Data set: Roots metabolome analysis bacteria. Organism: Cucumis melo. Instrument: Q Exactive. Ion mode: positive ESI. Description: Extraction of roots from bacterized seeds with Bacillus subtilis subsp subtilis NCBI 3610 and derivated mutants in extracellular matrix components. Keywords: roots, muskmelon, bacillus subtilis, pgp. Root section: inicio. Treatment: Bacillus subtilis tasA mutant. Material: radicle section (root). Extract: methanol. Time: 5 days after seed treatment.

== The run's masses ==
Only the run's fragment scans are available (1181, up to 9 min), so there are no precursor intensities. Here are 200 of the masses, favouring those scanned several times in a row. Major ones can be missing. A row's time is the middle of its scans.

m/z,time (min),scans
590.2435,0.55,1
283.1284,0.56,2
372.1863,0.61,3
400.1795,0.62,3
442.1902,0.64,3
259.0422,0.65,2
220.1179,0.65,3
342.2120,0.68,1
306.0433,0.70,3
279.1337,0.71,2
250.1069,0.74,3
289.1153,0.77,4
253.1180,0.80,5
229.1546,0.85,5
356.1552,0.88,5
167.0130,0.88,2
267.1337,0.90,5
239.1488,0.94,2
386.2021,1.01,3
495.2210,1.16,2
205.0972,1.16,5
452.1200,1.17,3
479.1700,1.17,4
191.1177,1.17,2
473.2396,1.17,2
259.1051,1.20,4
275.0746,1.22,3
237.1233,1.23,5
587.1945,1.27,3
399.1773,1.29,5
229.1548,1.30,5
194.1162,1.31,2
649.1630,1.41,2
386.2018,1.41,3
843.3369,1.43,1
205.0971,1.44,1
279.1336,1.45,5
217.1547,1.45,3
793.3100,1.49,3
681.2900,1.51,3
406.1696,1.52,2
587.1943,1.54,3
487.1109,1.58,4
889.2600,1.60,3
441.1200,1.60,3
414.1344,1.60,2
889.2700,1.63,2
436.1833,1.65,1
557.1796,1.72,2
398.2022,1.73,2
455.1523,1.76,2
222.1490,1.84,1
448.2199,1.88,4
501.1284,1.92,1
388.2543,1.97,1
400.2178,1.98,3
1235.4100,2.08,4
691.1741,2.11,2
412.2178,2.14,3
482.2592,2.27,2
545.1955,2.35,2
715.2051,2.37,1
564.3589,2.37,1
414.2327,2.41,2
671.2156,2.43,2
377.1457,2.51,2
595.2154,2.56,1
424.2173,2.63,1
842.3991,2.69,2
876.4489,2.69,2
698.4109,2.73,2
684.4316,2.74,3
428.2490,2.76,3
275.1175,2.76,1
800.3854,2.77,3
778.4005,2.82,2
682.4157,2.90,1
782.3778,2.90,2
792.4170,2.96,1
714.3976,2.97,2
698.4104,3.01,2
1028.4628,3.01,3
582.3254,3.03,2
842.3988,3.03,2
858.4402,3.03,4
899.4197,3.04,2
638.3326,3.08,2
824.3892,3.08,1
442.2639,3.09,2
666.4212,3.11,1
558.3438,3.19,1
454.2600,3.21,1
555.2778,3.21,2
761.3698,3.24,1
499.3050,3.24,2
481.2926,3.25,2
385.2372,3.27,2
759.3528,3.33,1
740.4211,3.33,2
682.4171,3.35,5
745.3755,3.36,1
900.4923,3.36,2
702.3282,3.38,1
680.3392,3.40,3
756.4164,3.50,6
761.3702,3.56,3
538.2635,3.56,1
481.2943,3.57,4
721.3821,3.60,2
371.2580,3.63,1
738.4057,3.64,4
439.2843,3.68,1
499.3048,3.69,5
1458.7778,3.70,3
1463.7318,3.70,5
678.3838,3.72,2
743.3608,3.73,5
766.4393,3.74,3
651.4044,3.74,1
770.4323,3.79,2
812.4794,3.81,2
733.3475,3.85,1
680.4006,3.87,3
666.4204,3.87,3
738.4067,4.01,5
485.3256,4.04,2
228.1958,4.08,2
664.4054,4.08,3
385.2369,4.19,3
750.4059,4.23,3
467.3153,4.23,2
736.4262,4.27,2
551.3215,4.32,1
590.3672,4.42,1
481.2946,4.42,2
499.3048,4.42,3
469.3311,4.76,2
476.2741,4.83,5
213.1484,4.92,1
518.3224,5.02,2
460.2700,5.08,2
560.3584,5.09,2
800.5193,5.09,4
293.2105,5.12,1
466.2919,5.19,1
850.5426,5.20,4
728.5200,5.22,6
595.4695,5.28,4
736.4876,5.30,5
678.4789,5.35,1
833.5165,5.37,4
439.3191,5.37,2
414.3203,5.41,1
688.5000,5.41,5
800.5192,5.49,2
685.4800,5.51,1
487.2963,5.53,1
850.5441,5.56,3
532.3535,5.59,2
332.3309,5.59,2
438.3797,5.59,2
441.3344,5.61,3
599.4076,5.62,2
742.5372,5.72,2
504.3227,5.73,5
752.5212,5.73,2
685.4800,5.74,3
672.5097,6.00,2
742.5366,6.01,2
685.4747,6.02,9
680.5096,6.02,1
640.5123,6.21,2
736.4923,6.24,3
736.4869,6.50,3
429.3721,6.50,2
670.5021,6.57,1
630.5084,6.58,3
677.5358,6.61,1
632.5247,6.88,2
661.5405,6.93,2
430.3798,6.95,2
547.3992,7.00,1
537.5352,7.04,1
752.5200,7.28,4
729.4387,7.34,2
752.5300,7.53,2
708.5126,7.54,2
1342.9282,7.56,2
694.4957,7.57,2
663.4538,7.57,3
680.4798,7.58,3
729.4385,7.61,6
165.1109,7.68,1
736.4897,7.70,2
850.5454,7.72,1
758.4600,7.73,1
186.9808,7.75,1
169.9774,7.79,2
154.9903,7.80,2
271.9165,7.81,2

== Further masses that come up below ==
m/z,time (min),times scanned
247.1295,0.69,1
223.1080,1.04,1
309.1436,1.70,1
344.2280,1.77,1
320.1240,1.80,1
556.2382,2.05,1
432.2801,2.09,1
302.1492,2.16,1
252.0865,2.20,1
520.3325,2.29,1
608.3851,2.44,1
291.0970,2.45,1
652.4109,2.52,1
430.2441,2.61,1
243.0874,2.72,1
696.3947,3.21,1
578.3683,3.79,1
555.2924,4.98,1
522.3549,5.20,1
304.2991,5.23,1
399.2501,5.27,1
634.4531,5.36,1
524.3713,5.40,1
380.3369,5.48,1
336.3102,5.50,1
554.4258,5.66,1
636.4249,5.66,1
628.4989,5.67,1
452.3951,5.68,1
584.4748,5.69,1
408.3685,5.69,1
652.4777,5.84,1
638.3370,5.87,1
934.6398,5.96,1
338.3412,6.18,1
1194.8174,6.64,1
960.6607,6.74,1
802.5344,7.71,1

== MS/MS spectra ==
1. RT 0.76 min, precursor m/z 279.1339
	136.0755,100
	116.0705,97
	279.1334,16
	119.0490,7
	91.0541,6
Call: [M+H]+ of tyrosyl-proline (C14H18N2O4); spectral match. c1cc(CC(N)C(=O)N2CCCC2C(=O)O)ccc1O. Belongs to Organic acids and derivatives / Carboxylic acids and derivatives.
Peak formulas, by exact mass: 91.0541: C7H7+ benzyl/tropylium; 116.0705: C5H10NO2+ (piece *N1CCCC1C(=O)O); 119.0490: C8H7O+ loss of C6H12N2O3; 136.0755: C8H10NO+ tyrosine immonium; 279.1334: precursor

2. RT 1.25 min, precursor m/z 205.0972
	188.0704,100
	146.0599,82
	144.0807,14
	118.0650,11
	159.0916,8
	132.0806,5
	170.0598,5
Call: Putatively Tryptophan (C11H12N2O2, [M+H]+): NC(Cc1c[nH]c2ccccc12)C(=O)O The isomer O=C(O)CNCc1c[nH]c2ccccc12 fits about as well. Belongs to Organoheterocyclic compounds / Indoles and derivatives.
Peak formulas, by exact mass: 118.0650: C8H8N+ loss of C3H5NO2; 132.0806: C9H10N+ loss of C2H3NO2; 144.0807: C10H10N+ loss of CH3NO2; 146.0599: C9H8NO+ loss of C2H5NO; 159.0916: C10H11N2+ loss of CH2O2; 170.0598: C11H8NO+ loss of H2O + NH3; 188.0704: C11H10NO2+ loss of NH3

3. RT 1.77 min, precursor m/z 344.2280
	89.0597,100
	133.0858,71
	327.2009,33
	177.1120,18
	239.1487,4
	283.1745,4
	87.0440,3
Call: [M+NH4]+ of C14H30O8: heptaethylene glycol, OCCOCCOCCOCCOCCOCCOCCO. Estimated probability 0.96. Class: Organooxygen compounds.
Peak formulas, by exact mass: 89.0597: C4H9O2+ (piece *CCOCCO); 133.0858: C6H13O3+ (piece *CCOCCOCCO); 177.1120: C8H17O4+ (piece *CCOCCOCCOCCO); 327.2009: C14H31O8+ loss of NH3
Structure candidates for C14H30O8 [M+NH4]+, most likely first: heptaethylene glycol, OCCOCCOCCOCCOCCOCCOCCO (0.96); not listed (0.04)

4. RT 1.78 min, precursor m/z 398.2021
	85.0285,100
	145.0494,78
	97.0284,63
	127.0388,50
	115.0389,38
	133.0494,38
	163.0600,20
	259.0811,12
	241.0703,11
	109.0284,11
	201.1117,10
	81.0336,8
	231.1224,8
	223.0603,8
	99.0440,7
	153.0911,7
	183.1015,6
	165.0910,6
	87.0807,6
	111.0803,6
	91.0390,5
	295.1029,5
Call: Tentatively C=C(C)CCOC1OC(COC2OCC(O)C(O)C2O)C(O)C(O)C1O or a related isomer (C16H28O10, [M+NH4]+). Estimated probability 0.52. Class: Fatty Acyls.
Peak formulas, by exact mass: 81.0336: C5H5O+; 85.0285: C4H5O2+; 87.0807: C5H11O+; 91.0390: C3H7O3+; 97.0284: C5H5O2+; 99.0440: C5H7O2+; 109.0284: C6H5O2+; 111.0803: C7H11O+; 115.0389: C5H7O3+; 127.0388: C6H7O3+; 133.0494: C5H9O4+; 145.0494: C6H9O4+; 153.0911: C9H13O2+; 163.0600: C6H11O5+; 165.0910: C10H13O2+; 183.1015: C10H15O3+; 201.1117: C10H17O4+ loss of C6H15NO6; 231.1224: C11H19O5+ loss of C5H13NO5; 295.1029: C11H19O9+ loss of C5H13NO
Structure candidates for C16H28O10 [M+NH4]+, most likely first: C=C(C)CCOC1OC(COC2OCC(O)C(O)C2O)C(O)C(O)C1O (0.08); C=C(C)CCOC1OC(COC2OC(CO)C(O)C2O)C(O)C(O)C1O (0.05); CCC=CCOC1OC(COC2OCC(O)C(O)C2O)C(O)C(O)C1O (0.05); not listed (0.82)

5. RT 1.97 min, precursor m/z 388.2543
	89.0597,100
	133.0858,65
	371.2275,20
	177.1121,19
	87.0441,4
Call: [M+NH4]+ of C16H34O9: Octaethylene glycol, OCCOCCOCCOCCOCCOCCOCCOCCO. Estimated probability 0.91. Class: Organooxygen compounds.
Peak formulas, by exact mass: 89.0597: C4H9O2+ (piece *CCOCCO); 133.0858: C6H13O3+ (piece *CCOCCOCCO); 177.1121: C8H17O4+ (piece *CCOCCOCCOCCO); 371.2275: C16H35O9+ loss of NH3
Structure candidates for C16H34O9 [M+NH4]+, most likely first: Octaethylene glycol, OCCOCCOCCOCCOCCOCCOCCOCCO (0.91); not listed (0.09)

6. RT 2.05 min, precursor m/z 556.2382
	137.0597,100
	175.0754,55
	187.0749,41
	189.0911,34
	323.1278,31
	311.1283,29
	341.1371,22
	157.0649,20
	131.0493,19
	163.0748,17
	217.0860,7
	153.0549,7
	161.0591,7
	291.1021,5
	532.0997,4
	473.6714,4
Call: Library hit: COc1cc(C(O)C2COC(c3ccc(OC4OC(CO)C(O)C(O)C4O)c(OC)c3)C2CO)ccc1O; C26H34O12; [M+NH4]+. Isomers are not excluded. (Lignans, neolignans and related compounds > Lignan glycosides).
Peak formulas, by exact mass: 137.0597: C8H9O2+; 153.0549: C8H9O3+; 157.0649: C11H9O+; 163.0748: C10H11O2+; 175.0754: C11H11O2+; 187.0749: C12H11O2+; 189.0911: C12H13O2+; 217.0860: C13H13O3+; 291.1021: C19H15O3+

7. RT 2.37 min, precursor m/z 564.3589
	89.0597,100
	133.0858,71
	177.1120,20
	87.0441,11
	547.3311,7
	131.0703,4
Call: [M+NH4]+, C24H50O13, OCCOCCOCCOCCOCCOCCOCCOCCOCCOCCOCCOCCO, dodecaethylene glycol [level 2] Stereochemistry is not determined. Class: Organic oxygen compounds > Organooxygen compounds.
Peak formulas, by exact mass: 87.0441: C4H7O2+; 89.0597: C4H9O2+ (piece *CCOCCO); 131.0703: C6H11O3+; 133.0858: C6H13O3+ (piece *CCOCCOCCO); 177.1120: C8H17O4+ (piece *CCOCCOCCOCCO); 547.3311: C24H51O13+ loss of NH3

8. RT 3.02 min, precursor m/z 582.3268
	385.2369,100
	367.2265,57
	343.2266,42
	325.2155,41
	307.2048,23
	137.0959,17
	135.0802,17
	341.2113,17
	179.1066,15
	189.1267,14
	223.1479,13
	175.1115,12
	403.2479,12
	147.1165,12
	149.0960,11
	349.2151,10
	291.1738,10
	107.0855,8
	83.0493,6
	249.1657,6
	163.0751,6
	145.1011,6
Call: Tentatively CC(=O)C1C(O)CC2(C)C3CC=C4C(CC(OC5OC(CO)C(O)C(O)C5O)C(=O)C4(C)C)C3(C)C(=O)CC12C or a related isomer (C30H44O10, [M+NH4]+). Estimated probability 0.51. Class: Steroids and steroid derivatives.
Peak formulas, by exact mass: 83.0493: C5H7O+; 107.0855: C8H11+; 135.0802: C9H11O+; 137.0959: C9H13O+; 145.1011: C11H13+; 147.1165: C11H15+; 149.0960: C10H13O+; 163.0751: C10H11O2+; 175.1115: C12H15O+; 179.1066: C11H15O2+; 189.1267: C13H17O+; 223.1479: C17H19+; 291.1738: C21H23O+; 307.2048: C22H27O+; 325.2155: C22H29O2+; 341.2113: C22H29O3+; 343.2266: C22H31O3+; 385.2369: C24H33O4+ loss of C6H15NO6; 403.2479: C24H35O5+ loss of C6H13NO5
Structure candidates for C30H44O10 [M+NH4]+, most likely first: CC(=O)C1C(O)CC2(C)C3CC=C4C(CC(OC5OC(CO)C(O)C(O)C5O)C(=O)C4(C)C)C3(C)C(=O)CC12C (0.39); not listed (0.61)

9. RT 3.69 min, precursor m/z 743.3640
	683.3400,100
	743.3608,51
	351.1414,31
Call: Likely Cucurbitacin B 2-O-beta-D-glucoside, CC(=O)OC(C)(C)C=CC(=O)C(C)(O)C1C(O)CC2(C)C3CC=C4C(CC(OC5OC(CO)C(O)C(O)C5O)C(=O)C4(C)C)C3(C)C(=O)CC12C or a close isomer (C38H56O13, [M+Na]+). Estimated probability 0.87. Class: Steroids and steroid derivatives.
Peak formulas, by exact mass: 351.1414: C16H24NaO7+; 683.3400: C36H52NaO11+ loss of C2H4O2; 743.3608: precursor
Structure candidates for C38H56O13 [M+Na]+, most likely first: Cucurbitacin B 2-O-beta-D-glucoside, CC(=O)OC(C)(C)C=CC(=O)C(C)(O)C1C(O)CC2(C)C3CC=C4C(CC(OC5OC(CO)C(O)C(O)C5O)C(=O)C4(C)C)C3(C)C(=O)CC12C (0.49); CC(=O)OC(C)(C)C=CC(=O)C(C)(O)C1C(OC2OC(CO)C(O)C(O)C2O)CC2(C)C3CC=C4C(CC(O)C(=O)C4(C)C)C3(C)C(=O)CC12C (0.05); CC(=O)OC(C)(C)C=CC(=O)C(C)(O)C1C(O)CC2(C)C3CC=C4C(CC5OC6OC(CO)C(O)C(O)C6OC5(O)C4(C)C)C3(C)C(=O)CC12C (0.05); not listed (0.41)

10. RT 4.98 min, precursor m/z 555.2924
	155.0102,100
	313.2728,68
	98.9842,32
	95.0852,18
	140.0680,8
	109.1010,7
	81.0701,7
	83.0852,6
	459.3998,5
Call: Probably LPI 16:0, C25H49O12P, as [M+H-H2O]+. Estimated probability 0.80.
Peak formulas, by exact mass: 81.0701: C6H9+; 83.0852: C6H11+; 95.0852: C7H11+; 98.9842: H4O4P+; 109.1010: C8H13+; 155.0102: C3H8O5P+; 313.2728: C19H37O3+

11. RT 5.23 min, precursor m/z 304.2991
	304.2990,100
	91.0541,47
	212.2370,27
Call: [M]+ of C21H38N: Benzododecinium, CCCCCCCCCCCC[N+](C)(C)Cc1ccccc1, or an isomer much like it. Estimated probability 0.97. Class: Benzene and substituted derivatives.
Peak formulas, by exact mass: 91.0541: C7H7+; 212.2370: C14H30N+ loss of C7H8; 304.2990: precursor

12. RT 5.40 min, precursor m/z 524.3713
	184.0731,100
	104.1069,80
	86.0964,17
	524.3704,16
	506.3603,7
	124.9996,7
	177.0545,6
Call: LPC 18:0, C26H54NO7P, [M+H]+; lysophosphatidylcholine by its class-specific fragments. Branching and the place of the chain on the backbone are not determined.
Peak formulas, by exact mass: 86.0964: C5H12N+; 104.1069: C5H14NO+; 124.9996: C2H6O4P+; 177.0545: C10H9O3+; 184.0731: C5H15NO4P+; 506.3603: C26H53NO6P+ loss of H2O; 524.3704: precursor

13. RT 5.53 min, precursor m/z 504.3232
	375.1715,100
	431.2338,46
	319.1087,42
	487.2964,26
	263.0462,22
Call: [M+NH4]+ of C29H43O4P; best candidate, uncertain: CC(C)(C)c1cc2c(c(C(C)(C)C)c1)OP(=O)(O)Oc1c(cc(C(C)(C)C)cc1C(C)(C)C)C2. Estimated probability 0.63.
Peak formulas, by exact mass: 263.0462: C13H12O4P+; 319.1087: C17H20O4P+ loss of C12H27N; 375.1715: C21H28O4P+ loss of C8H19N; 431.2338: C25H36O4P+ loss of C4H11N; 487.2964: C29H44O4P+ loss of NH3
Structure candidates for C29H43O4P [M+NH4]+, most likely first: CC(C)(C)c1cc2c(c(C(C)(C)C)c1)OP(=O)(O)Oc1c(cc(C(C)(C)C)cc1C(C)(C)C)C2 (0.63); not listed (0.37)

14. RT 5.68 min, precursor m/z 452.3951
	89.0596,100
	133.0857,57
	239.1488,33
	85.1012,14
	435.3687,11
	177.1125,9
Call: Likely CCCCCCCCCCCCCCOCCOCCOCCOCCOCCO or a close isomer (C24H50O6, [M+NH4]+). Estimated probability 0.74. Class: Organooxygen compounds.
Peak formulas, by exact mass: 85.1012: C6H13+; 239.1488: C10H23O6+; 435.3687: C24H51O6+ loss of NH3

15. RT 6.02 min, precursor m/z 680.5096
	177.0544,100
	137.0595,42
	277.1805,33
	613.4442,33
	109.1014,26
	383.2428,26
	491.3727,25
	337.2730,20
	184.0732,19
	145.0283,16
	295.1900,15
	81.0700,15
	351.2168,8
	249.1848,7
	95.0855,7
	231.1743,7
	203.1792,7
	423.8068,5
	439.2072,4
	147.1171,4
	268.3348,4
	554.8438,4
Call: Tentatively COc1cc(C=CC(=O)OCCCCCCCCCCCCCCCCCCCCCCCCCC(=O)OCC(O)CO)ccc1O or a related isomer (C39H66O8, [M+NH4]+). Estimated probability 0.62. Class: Cinnamic acids and derivatives.
Peak formulas, by exact mass: 81.0700: C6H9+; 95.0855: C7H11+; 109.1014: C8H13+; 137.0595: C8H9O2+; 145.0283: C9H5O2+; 147.1171: C11H15+; 177.0544: C10H9O3+; 203.1792: C15H23+; 231.1743: C16H23O+; 249.1848: C16H25O2+; 277.1805: C17H25O3+; 295.1900: C17H27O4+; 337.2730: C21H37O3+; 351.2168: C20H31O5+; 383.2428: C21H35O6+; 491.3727: C30H51O5+ loss of C9H19NO3; 613.4442: C38H61O6+

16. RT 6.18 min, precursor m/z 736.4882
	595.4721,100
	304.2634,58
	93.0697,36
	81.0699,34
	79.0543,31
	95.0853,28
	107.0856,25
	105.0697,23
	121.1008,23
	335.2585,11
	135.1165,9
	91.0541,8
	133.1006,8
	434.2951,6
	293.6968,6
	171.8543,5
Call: PE 36:6, C41H70NO8P, [M+H]+; phosphatidylethanolamine by its class-specific fragments. Sum composition; the individual chains are not resolved.
Peak formulas, by exact mass: 79.0543: C6H7+; 81.0699: C6H9+; 91.0541: C7H7+; 93.0697: C7H9+; 95.0853: C7H11+; 105.0697: C8H9+; 107.0856: C8H11+; 121.1008: C9H13+; 133.1006: C10H13+; 135.1165: C10H15+; 304.2634: C20H34NO+; 335.2585: C21H35O3+; 595.4721: C39H63O4+ loss of C2H8NO4P

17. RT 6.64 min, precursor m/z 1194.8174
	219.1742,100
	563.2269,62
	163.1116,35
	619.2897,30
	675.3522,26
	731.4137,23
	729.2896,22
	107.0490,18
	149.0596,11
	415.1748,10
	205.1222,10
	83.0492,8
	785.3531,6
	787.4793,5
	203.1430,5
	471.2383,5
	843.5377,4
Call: Likely Antioxidant 1010, CC(C)(C)c1cc(CCC(=O)OCC(COC(=O)CCc2cc(C(C)(C)C)c(O)c(C(C)(C)C)c2)(COC(=O)CCc2cc(C(C)(C)C)c(O)c(C(C)(C)C)c2)COC(=O)CCc2cc(C(C)(C)C)c(O)c(C(C)(C)C)c2)cc(C(C)(C)C)c1O (C73H108O12, [M+NH4]+). Estimated probability 0.85.
Peak formulas, by exact mass: 83.0492: C5H7O+; 107.0490: C7H7O+ hydroxybenzyl; 149.0596: C9H9O2+; 163.1116: C11H15O+; 203.1430: C14H19O+; 205.1222: C13H17O2+; 219.1742: C15H23O+ (piece *Cc1cc(C(C)(C)C)c(O)c(C(C)(C)C)c1); 415.1748: C23H27O7+; 471.2383: C27H35O7+; 675.3522: C40H51O9+; 729.2896: C41H45O12+; 731.4137: C44H59O9+; 785.3531: C45H53O12+; 787.4793: C48H67O9+
Structure candidates for C73H108O12 [M+NH4]+, most likely first: Antioxidant 1010, CC(C)(C)c1cc(CCC(=O)OCC(COC(=O)CCc2cc(C(C)(C)C)c(O)c(C(C)(C)C)c2)(COC(=O)CCc2cc(C(C)(C)C)c(O)c(C(C)(C)C)c2)COC(=O)CCc2cc(C(C)(C)C)c(O)c(C(C)(C)C)c2)cc(C(C)(C)C)c1O (0.85); not listed (0.15)

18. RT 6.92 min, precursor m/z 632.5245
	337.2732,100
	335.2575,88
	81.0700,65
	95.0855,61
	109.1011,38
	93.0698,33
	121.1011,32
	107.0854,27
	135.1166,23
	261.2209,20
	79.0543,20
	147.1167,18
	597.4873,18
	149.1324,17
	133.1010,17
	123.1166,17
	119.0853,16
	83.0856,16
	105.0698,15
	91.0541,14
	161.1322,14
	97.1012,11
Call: The fragments point to diacylglycerol: DG 18:2_18:3, C39H66O5, [M+NH4]+.
Peak formulas, by exact mass: 79.0543: C6H7+; 81.0700: C6H9+; 83.0856: C6H11+; 91.0541: C7H7+; 93.0698: C7H9+; 95.0855: C7H11+; 97.1012: C7H13+; 105.0698: C8H9+; 107.0854: C8H11+; 109.1011: C8H13+; 119.0853: C9H11+; 121.1011: C9H13+; 123.1166: C9H15+; 133.1010: C10H13+; 135.1166: C10H15+; 147.1167: C11H15+; 149.1324: C11H17+; 161.1322: C12H17+; 261.2209: C18H29O+; 335.2575: C21H35O3+; 337.2732: C21H37O3+; 597.4873: C39H65O4+ loss of H2O + NH3

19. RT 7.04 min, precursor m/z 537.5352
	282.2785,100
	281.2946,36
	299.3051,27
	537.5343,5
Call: Likely N-[2-(hexadecanoylamino)ethyl]hexadecanamide, CCCCCCCCCCCCCCCC(=O)NCCNC(=O)CCCCCCCCCCCCCCC or a close isomer (C34H68N2O2, [M+H]+). Estimated probability 0.73. Class: Fatty Acyls.
Peak formulas, by exact mass: 281.2946: C18H37N2+; 282.2785: C18H36NO+; 299.3051: C18H39N2O+; 537.5343: precursor

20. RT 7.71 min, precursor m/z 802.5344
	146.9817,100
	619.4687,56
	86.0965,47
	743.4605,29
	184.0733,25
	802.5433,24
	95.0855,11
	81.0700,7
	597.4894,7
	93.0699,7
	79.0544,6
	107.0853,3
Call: [M+Na]+ of PC 36:5, C44H78NO8P. Estimated probability 0.94.
Peak formulas, by exact mass: 79.0544: C6H7+; 81.0700: C6H9+; 86.0965: C5H12N+; 93.0699: C7H9+; 95.0855: C7H11+; 146.9817: C2H5NaO4P+; 743.4605: C41H69NaO8P+ loss of C3H9N; 802.5433: precursor

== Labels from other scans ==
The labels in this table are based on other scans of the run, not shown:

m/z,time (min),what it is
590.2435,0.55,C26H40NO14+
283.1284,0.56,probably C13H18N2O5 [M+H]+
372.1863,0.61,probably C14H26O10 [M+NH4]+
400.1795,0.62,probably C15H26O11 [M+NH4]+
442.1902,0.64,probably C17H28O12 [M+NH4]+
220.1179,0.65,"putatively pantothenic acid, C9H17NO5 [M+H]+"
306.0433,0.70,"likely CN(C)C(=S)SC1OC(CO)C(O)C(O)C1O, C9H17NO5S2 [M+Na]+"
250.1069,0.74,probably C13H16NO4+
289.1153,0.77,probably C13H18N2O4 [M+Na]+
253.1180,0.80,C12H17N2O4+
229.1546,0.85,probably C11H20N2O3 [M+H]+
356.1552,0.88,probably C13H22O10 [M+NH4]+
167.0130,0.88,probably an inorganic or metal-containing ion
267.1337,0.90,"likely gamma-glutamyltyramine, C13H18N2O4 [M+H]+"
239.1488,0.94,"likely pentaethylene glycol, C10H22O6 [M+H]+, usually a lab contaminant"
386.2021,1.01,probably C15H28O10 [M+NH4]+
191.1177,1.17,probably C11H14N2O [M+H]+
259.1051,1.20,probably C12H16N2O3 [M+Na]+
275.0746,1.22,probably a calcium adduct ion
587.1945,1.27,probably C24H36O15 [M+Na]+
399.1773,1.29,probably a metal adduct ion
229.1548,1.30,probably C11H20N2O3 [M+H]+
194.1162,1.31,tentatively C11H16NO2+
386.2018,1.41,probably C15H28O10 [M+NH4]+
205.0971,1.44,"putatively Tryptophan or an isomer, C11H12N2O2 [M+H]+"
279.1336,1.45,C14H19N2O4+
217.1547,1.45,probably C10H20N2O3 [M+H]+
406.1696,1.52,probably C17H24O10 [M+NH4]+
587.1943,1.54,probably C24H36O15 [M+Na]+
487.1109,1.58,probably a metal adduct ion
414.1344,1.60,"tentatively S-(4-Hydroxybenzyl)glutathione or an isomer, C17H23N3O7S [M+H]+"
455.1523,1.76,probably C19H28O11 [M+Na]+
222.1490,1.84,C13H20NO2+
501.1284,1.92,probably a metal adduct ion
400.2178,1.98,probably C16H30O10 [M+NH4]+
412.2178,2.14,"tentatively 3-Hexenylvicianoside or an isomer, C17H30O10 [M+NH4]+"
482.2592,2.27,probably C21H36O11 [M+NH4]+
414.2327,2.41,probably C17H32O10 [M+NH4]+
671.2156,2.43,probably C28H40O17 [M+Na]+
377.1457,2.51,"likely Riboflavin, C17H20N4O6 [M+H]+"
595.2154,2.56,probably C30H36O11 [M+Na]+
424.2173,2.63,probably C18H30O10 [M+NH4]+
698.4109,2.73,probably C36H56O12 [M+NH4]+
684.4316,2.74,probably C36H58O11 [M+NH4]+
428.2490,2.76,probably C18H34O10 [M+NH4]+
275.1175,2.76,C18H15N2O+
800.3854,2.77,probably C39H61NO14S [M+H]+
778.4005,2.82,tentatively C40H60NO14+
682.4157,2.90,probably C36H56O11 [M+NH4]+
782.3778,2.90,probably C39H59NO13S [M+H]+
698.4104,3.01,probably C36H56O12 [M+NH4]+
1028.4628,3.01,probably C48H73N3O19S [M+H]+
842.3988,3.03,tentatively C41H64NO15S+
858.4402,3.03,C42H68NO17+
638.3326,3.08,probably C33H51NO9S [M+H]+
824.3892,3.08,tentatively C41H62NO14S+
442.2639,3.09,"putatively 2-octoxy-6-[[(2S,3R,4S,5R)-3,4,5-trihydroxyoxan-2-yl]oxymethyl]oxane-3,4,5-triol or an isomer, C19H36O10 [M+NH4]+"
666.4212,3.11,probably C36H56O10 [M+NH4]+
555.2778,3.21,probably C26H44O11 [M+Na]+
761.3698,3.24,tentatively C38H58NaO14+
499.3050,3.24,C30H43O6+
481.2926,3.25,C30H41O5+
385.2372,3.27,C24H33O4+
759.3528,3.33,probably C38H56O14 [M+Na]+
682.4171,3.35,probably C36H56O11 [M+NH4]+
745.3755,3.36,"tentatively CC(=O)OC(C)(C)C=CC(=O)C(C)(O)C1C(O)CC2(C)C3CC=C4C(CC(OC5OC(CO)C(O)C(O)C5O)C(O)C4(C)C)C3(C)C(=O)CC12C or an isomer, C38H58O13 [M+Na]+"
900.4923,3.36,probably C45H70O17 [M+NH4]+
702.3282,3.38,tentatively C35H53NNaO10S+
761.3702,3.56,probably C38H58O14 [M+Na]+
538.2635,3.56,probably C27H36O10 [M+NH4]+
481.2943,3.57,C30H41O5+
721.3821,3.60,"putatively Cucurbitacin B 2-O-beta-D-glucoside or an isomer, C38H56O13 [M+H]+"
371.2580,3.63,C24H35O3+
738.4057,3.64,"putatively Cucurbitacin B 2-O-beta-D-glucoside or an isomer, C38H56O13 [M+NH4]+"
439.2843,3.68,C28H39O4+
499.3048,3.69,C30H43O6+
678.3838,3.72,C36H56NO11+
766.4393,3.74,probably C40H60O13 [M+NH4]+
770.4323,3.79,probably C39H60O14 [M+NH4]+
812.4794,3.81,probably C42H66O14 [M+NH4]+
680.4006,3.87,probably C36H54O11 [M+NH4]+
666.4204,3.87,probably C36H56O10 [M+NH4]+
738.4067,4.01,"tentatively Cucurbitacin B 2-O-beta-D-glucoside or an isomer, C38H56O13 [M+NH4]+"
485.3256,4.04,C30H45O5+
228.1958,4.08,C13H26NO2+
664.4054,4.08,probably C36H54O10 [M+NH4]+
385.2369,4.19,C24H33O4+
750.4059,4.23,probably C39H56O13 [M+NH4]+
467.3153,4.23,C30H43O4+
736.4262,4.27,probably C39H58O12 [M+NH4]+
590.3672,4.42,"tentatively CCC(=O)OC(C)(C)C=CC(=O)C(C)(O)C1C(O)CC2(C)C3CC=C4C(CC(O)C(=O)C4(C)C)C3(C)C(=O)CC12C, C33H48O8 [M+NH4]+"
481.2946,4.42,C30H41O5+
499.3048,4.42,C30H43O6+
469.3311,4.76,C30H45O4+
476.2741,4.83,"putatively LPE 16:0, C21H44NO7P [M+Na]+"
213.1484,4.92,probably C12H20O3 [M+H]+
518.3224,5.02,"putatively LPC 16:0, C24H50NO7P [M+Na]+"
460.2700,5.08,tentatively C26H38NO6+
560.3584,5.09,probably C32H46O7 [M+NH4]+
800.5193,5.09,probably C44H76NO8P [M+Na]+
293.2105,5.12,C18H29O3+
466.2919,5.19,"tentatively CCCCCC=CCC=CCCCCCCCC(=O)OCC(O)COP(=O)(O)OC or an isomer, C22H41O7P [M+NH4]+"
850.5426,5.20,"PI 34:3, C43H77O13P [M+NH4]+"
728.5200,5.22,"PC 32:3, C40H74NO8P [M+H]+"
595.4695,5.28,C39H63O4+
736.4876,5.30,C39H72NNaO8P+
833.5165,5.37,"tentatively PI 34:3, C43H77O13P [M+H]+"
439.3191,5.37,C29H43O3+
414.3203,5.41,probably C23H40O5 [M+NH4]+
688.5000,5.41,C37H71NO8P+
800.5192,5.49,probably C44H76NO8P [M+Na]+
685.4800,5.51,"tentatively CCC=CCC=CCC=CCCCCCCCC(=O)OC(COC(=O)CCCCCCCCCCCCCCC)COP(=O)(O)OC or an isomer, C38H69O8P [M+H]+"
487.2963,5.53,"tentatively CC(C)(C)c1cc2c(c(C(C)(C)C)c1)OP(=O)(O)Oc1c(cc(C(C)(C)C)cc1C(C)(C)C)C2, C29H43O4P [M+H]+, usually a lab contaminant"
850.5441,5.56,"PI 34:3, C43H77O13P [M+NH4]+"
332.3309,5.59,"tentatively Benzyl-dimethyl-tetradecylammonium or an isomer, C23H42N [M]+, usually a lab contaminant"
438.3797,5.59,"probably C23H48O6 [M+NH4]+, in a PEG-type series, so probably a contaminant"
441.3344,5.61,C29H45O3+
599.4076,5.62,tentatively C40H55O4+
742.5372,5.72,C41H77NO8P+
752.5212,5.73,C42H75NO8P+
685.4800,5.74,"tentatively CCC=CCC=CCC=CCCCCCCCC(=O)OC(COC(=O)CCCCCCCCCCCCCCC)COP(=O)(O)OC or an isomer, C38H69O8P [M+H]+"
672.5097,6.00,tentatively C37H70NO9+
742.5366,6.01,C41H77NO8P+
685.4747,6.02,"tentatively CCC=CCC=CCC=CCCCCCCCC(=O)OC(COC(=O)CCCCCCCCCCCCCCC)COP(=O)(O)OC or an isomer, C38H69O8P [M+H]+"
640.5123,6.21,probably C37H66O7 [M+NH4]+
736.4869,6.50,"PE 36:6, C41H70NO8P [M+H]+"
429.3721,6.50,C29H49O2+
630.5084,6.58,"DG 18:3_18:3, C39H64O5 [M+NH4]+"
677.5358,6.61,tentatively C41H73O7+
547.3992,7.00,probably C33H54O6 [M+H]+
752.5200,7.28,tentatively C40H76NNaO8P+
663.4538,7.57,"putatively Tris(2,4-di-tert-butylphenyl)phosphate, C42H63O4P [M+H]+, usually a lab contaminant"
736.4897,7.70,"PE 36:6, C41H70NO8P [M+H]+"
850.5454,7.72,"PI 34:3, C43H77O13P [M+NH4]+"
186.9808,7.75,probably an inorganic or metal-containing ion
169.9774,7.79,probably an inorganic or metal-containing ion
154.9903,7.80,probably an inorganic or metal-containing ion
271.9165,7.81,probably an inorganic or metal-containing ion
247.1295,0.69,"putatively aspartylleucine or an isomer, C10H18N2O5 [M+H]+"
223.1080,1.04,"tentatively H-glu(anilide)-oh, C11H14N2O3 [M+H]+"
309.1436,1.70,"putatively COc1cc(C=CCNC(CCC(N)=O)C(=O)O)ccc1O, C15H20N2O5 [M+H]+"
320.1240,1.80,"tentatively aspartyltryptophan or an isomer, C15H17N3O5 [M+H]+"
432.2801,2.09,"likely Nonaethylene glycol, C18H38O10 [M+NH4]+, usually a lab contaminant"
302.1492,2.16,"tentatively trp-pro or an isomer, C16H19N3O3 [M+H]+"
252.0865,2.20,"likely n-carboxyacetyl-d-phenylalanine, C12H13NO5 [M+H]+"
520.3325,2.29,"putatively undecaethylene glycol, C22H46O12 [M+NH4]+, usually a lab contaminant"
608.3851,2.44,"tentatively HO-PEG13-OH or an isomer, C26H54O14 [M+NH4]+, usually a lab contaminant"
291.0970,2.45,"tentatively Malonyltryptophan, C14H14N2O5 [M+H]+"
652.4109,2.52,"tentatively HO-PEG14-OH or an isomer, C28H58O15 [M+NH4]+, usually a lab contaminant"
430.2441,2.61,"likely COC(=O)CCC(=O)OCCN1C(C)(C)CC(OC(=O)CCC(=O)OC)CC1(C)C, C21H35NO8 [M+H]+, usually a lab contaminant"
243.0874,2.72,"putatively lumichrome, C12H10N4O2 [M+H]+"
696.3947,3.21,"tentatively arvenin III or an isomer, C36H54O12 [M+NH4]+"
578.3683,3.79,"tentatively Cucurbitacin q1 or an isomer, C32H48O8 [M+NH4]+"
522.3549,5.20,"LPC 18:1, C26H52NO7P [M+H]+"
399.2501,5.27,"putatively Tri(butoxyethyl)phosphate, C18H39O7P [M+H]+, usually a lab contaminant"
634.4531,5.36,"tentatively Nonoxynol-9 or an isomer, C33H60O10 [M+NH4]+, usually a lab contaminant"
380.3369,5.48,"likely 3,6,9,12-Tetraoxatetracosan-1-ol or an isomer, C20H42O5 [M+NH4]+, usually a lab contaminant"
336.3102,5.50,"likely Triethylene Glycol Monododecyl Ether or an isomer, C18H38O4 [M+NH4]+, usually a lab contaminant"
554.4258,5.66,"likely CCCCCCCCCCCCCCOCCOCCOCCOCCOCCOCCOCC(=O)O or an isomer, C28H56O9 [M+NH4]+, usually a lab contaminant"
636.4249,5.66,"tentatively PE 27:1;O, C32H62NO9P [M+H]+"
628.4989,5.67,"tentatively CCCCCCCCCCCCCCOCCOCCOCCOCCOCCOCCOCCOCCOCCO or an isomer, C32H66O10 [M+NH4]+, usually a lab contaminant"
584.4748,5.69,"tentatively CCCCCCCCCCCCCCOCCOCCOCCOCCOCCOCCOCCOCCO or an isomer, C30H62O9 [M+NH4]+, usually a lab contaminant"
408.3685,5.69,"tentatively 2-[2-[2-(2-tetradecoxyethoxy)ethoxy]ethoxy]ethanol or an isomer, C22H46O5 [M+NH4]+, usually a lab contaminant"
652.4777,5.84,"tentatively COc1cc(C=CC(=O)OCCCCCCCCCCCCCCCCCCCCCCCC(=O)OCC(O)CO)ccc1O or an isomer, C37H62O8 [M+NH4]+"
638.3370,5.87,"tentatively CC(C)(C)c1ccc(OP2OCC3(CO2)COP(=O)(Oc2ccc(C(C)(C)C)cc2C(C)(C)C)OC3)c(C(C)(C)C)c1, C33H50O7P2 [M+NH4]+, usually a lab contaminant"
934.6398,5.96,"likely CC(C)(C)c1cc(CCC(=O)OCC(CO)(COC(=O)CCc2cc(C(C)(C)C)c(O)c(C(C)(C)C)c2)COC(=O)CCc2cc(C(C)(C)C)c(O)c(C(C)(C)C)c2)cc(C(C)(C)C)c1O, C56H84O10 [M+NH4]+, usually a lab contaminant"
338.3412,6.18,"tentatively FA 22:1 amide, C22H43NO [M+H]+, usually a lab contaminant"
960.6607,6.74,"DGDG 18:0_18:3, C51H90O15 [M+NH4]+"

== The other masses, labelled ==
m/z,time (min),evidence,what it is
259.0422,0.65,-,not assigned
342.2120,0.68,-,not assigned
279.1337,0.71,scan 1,"putatively tyrosyl-proline, C14H18N2O4 [M+H]+"
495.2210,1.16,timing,probably [2M+Na]+ of the molecule that gives 259.1051 (C12H16N2O3)
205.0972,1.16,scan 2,"putatively Tryptophan or an isomer, C11H12N2O2 [M+H]+"
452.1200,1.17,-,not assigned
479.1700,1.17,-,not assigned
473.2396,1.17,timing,probably [2M+H]+ of the molecule that gives 259.1051 (C12H16N2O3)
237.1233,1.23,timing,probably [M+H]+ of the molecule that gives 259.1051 (C12H16N2O3)
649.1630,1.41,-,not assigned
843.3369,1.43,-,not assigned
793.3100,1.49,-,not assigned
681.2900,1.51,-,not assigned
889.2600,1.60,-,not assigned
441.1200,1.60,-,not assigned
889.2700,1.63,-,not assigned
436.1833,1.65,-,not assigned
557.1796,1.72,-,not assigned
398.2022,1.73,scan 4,"tentatively C=C(C)CCOC1OC(COC2OCC(O)C(O)C2O)C(O)C(O)C1O or an isomer, C16H28O10 [M+NH4]+"
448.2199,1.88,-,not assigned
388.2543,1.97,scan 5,"Octaethylene glycol, C16H34O9 [M+NH4]+, usually a lab contaminant"
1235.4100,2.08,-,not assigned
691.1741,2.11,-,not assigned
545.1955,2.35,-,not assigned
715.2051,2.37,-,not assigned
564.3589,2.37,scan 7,"putatively dodecaethylene glycol, C24H50O13 [M+NH4]+, usually a lab contaminant"
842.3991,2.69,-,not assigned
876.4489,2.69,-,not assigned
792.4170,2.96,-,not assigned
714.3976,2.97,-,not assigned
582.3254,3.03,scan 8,"tentatively CC(=O)C1C(O)CC2(C)C3CC=C4C(CC(OC5OC(CO)C(O)C(O)C5O)C(=O)C4(C)C)C3(C)C(=O)CC12C or an isomer, C30H44O10 [M+NH4]+"
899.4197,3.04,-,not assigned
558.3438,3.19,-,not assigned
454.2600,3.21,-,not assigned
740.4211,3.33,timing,probably [M+NH4]+ of the molecule that gives 745.3755 (C38H58O13)
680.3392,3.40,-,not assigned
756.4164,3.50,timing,probably [M+NH4]+ of the molecule that gives 761.3702 (C38H58O14)
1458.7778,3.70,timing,probably [2M+NH4]+ of the molecule that gives 738.4057 (putatively Cucurbitacin B 2-O-beta-D-glucoside or an isomer)
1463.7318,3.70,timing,probably [2M+Na]+ of the molecule that gives 743.3608 (likely Cucurbitacin B 2-O-beta-D-glucoside or an isomer)
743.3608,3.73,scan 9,"likely Cucurbitacin B 2-O-beta-D-glucoside or an isomer, C38H56O13 [M+Na]+"
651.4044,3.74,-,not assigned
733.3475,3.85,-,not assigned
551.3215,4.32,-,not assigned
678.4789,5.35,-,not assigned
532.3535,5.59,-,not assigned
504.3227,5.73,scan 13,"tentatively CC(C)(C)c1cc2c(c(C(C)(C)C)c1)OP(=O)(O)Oc1c(cc(C(C)(C)C)cc1C(C)(C)C)C2, C29H43O4P [M+NH4]+, usually a lab contaminant"
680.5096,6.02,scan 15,"tentatively COc1cc(C=CC(=O)OCCCCCCCCCCCCCCCCCCCCCCCCCC(=O)OCC(O)CO)ccc1O or an isomer, C39H66O8 [M+NH4]+"
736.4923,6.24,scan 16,"PE 36:6, C41H70NO8P [M+H]+"
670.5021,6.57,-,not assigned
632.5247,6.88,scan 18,"DG 18:2_18:3, C39H66O5 [M+NH4]+"
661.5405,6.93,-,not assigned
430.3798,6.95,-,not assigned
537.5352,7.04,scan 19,"likely N-[2-(hexadecanoylamino)ethyl]hexadecanamide or an isomer, C34H68N2O2 [M+H]+, usually a lab contaminant"
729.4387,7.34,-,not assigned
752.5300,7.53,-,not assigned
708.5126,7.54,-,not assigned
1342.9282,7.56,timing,"probably [2M+NH4]+ of the molecule that gives 663.4538 (putatively Tris(2,4-di-tert-butylphenyl)phosphate), usually a lab contaminant"
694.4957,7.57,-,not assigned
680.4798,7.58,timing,"probably [M+NH4]+ of the molecule that gives 663.4538 (putatively Tris(2,4-di-tert-butylphenyl)phosphate), usually a lab contaminant"
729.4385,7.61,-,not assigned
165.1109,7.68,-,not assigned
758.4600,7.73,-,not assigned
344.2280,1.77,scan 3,"heptaethylene glycol, C14H30O8 [M+NH4]+, usually a lab contaminant"
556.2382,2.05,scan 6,"putatively COc1cc(C(O)C2COC(c3ccc(OC4OC(CO)C(O)C(O)C4O)c(OC)c3)C2CO)ccc1O or an isomer, C26H34O12 [M+NH4]+"
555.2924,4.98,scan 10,"likely LPI 16:0, C25H49O12P [M+H-H2O]+"
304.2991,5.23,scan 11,"Benzododecinium or an isomer, C21H38N [M]+, usually a lab contaminant"
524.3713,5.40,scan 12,"LPC 18:0, C26H54NO7P [M+H]+"
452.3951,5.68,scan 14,"likely CCCCCCCCCCCCCCOCCOCCOCCOCCOCCO or an isomer, C24H50O6 [M+NH4]+, usually a lab contaminant"
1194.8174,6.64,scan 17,"likely Antioxidant 1010, C73H108O12 [M+NH4]+, usually a lab contaminant"
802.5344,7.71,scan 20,"PC 36:5, C44H78NO8P [M+Na]+"

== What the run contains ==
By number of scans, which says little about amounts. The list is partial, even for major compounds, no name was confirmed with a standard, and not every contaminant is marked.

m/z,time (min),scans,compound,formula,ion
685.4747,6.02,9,tentatively CCC=CCC=CCC=CCCCCCCCC(=O)OC(COC(=O)CCCCCCCCCCCCCCC)COP(=O)(O)OC or an isomer,C38H69O8P,[M+H]+
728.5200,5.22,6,PC 32:3,C40H74NO8P,[M+H]+
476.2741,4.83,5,putatively LPE 16:0,C21H44NO7P,[M+Na]+
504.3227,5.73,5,"tentatively CC(C)(C)c1cc2c(c(C(C)(C)C)c1)OP(=O)(O)Oc1c(cc(C(C)(C)C)cc1C(C)(C)C)C2, usually a lab contaminant",C29H43O4P,[M+NH4]+
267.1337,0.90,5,likely gamma-glutamyltyramine,C13H18N2O4,[M+H]+
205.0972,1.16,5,putatively Tryptophan or an isomer,C11H12N2O2,[M+H]+
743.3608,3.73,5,likely Cucurbitacin B 2-O-beta-D-glucoside or an isomer,C38H56O13,[M+Na]+
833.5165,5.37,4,tentatively PI 34:3,C43H77O13P,[M+H]+
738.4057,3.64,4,putatively Cucurbitacin B 2-O-beta-D-glucoside or an isomer,C38H56O13,[M+NH4]+
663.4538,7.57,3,"putatively Tris(2,4-di-tert-butylphenyl)phosphate, usually a lab contaminant",C42H63O4P,[M+H]+
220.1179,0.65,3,putatively pantothenic acid,C9H17NO5,[M+H]+
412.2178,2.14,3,tentatively 3-Hexenylvicianoside or an isomer,C17H30O10,[M+NH4]+
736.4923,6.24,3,PE 36:6,C41H70NO8P,[M+H]+
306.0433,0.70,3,likely CN(C)C(=S)SC1OC(CO)C(O)C(O)C1O,C9H17NO5S2,[M+Na]+
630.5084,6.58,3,DG 18:3_18:3,C39H64O5,[M+NH4]+
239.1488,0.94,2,"likely pentaethylene glycol, usually a lab contaminant",C10H22O6,[M+H]+
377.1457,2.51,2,likely Riboflavin,C17H20N4O6,[M+H]+
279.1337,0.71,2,putatively tyrosyl-proline,C14H18N2O4,[M+H]+
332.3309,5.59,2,"tentatively Benzyl-dimethyl-tetradecylammonium or an isomer, usually a lab contaminant",C23H42N,[M]+
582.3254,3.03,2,tentatively CC(=O)C1C(O)CC2(C)C3CC=C4C(CC(OC5OC(CO)C(O)C(O)C5O)C(=O)C4(C)C)C3(C)C(=O)CC12C or an isomer,C30H44O10,[M+NH4]+
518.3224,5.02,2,putatively LPC 16:0,C24H50NO7P,[M+Na]+
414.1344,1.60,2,tentatively S-(4-Hydroxybenzyl)glutathione or an isomer,C17H23N3O7S,[M+H]+
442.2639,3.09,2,"putatively 2-octoxy-6-[[(2S,3R,4S,5R)-3,4,5-trihydroxyoxan-2-yl]oxymethyl]oxane-3,4,5-triol or an isomer",C19H36O10,[M+NH4]+
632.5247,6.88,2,DG 18:2_18:3,C39H66O5,[M+NH4]+
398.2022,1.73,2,tentatively C=C(C)CCOC1OC(COC2OCC(O)C(O)C2O)C(O)C(O)C1O or an isomer,C16H28O10,[M+NH4]+
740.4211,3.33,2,tentatively CC(=O)OC(C)(C)C=CC(=O)C(C)(O)C1C(O)CC2(C)C3CC=C4C(CC(OC5OC(CO)C(O)C(O)C5O)C(O)C4(C)C)C3(C)C(=O)CC12C or an isomer,C38H58O13,probably [M+NH4]+
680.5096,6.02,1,tentatively COc1cc(C=CC(=O)OCCCCCCCCCCCCCCCCCCCCCCCCCC(=O)OCC(O)CO)ccc1O or an isomer,C39H66O8,[M+NH4]+
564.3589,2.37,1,"putatively dodecaethylene glycol, usually a lab contaminant",C24H50O13,[M+NH4]+
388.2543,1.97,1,"Octaethylene glycol, usually a lab contaminant",C16H34O9,[M+NH4]+
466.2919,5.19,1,tentatively CCCCCC=CCC=CCCCCCCCC(=O)OCC(O)COP(=O)(O)OC or an isomer,C22H41O7P,[M+NH4]+
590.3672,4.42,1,tentatively CCC(=O)OC(C)(C)C=CC(=O)C(C)(O)C1C(O)CC2(C)C3CC=C4C(CC(O)C(=O)C4(C)C)C3(C)C(=O)CC12C,C33H48O8,[M+NH4]+
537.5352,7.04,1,"likely N-[2-(hexadecanoylamino)ethyl]hexadecanamide or an isomer, usually a lab contaminant",C34H68N2O2,[M+H]+
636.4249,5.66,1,tentatively PE 27:1;O,C32H62NO9P,[M+H]+
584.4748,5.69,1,"tentatively CCCCCCCCCCCCCCOCCOCCOCCOCCOCCOCCOCCOCCO or an isomer, usually a lab contaminant",C30H62O9,[M+NH4]+
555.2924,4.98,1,likely LPI 16:0,C25H49O12P,[M+H-H2O]+
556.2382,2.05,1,putatively COc1cc(C(O)C2COC(c3ccc(OC4OC(CO)C(O)C(O)C4O)c(OC)c3)C2CO)ccc1O or an isomer,C26H34O12,[M+NH4]+
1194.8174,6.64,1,"likely Antioxidant 1010, usually a lab contaminant",C73H108O12,[M+NH4]+
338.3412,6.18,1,"tentatively FA 22:1 amide, usually a lab contaminant",C22H43NO,[M+H]+
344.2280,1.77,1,"heptaethylene glycol, usually a lab contaminant",C14H30O8,[M+NH4]+
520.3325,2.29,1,"putatively undecaethylene glycol, usually a lab contaminant",C22H46O12,[M+NH4]+
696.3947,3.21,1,tentatively arvenin III or an isomer,C36H54O12,[M+NH4]+
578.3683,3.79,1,tentatively Cucurbitacin q1 or an isomer,C32H48O8,[M+NH4]+
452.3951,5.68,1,"likely CCCCCCCCCCCCCCOCCOCCOCCOCCOCCO or an isomer, usually a lab contaminant",C24H50O6,[M+NH4]+
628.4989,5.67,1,"tentatively CCCCCCCCCCCCCCOCCOCCOCCOCCOCCOCCOCCOCCOCCO or an isomer, usually a lab contaminant",C32H66O10,[M+NH4]+
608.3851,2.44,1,"tentatively HO-PEG13-OH or an isomer, usually a lab contaminant",C26H54O14,[M+NH4]+
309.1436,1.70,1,putatively COc1cc(C=CCNC(CCC(N)=O)C(=O)O)ccc1O,C15H20N2O5,[M+H]+
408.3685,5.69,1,"tentatively 2-[2-[2-(2-tetradecoxyethoxy)ethoxy]ethoxy]ethanol or an isomer, usually a lab contaminant",C22H46O5,[M+NH4]+
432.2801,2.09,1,"likely Nonaethylene glycol, usually a lab contaminant",C18H38O10,[M+NH4]+
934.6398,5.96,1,"likely CC(C)(C)c1cc(CCC(=O)OCC(CO)(COC(=O)CCc2cc(C(C)(C)C)c(O)c(C(C)(C)C)c2)COC(=O)CCc2cc(C(C)(C)C)c(O)c(C(C)(C)C)c2)cc(C(C)(C)C)c1O, usually a lab contaminant",C56H84O10,[M+NH4]+
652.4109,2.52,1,"tentatively HO-PEG14-OH or an isomer, usually a lab contaminant",C28H58O15,[M+NH4]+
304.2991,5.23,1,"Benzododecinium or an isomer, usually a lab contaminant",C21H38N,[M]+
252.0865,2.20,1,likely n-carboxyacetyl-d-phenylalanine,C12H13NO5,[M+H]+
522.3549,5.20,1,LPC 18:1,C26H52NO7P,[M+H]+
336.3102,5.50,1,"likely Triethylene Glycol Monododecyl Ether or an isomer, usually a lab contaminant",C18H38O4,[M+NH4]+
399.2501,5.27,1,"putatively Tri(butoxyethyl)phosphate, usually a lab contaminant",C18H39O7P,[M+H]+
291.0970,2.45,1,tentatively Malonyltryptophan,C14H14N2O5,[M+H]+
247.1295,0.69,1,putatively aspartylleucine or an isomer,C10H18N2O5,[M+H]+
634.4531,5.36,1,"tentatively Nonoxynol-9 or an isomer, usually a lab contaminant",C33H60O10,[M+NH4]+
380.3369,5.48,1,"likely 3,6,9,12-Tetraoxatetracosan-1-ol or an isomer, usually a lab contaminant",C20H42O5,[M+NH4]+
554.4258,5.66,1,"likely CCCCCCCCCCCCCCOCCOCCOCCOCCOCCOCCOCC(=O)O or an isomer, usually a lab contaminant",C28H56O9,[M+NH4]+
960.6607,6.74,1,DGDG 18:0_18:3,C51H90O15,[M+NH4]+
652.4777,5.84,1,tentatively COc1cc(C=CC(=O)OCCCCCCCCCCCCCCCCCCCCCCCC(=O)OCC(O)CO)ccc1O or an isomer,C37H62O8,[M+NH4]+
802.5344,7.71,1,PC 36:5,C44H78NO8P,[M+Na]+
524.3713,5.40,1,LPC 18:0,C26H54NO7P,[M+H]+
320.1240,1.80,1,tentatively aspartyltryptophan or an isomer,C15H17N3O5,[M+H]+
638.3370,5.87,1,"tentatively CC(C)(C)c1ccc(OP2OCC3(CO2)COP(=O)(Oc2ccc(C(C)(C)C)cc2C(C)(C)C)OC3)c(C(C)(C)C)c1, usually a lab contaminant",C33H50O7P2,[M+NH4]+
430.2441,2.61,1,"likely COC(=O)CCC(=O)OCCN1C(C)(C)CC(OC(=O)CCC(=O)OC)CC1(C)C, usually a lab contaminant",C21H35NO8,[M+H]+
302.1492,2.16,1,tentatively trp-pro or an isomer,C16H19N3O3,[M+H]+
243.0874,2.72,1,putatively lumichrome,C12H10N4O2,[M+H]+
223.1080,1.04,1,tentatively H-glu(anilide)-oh,C11H14N2O3,[M+H]+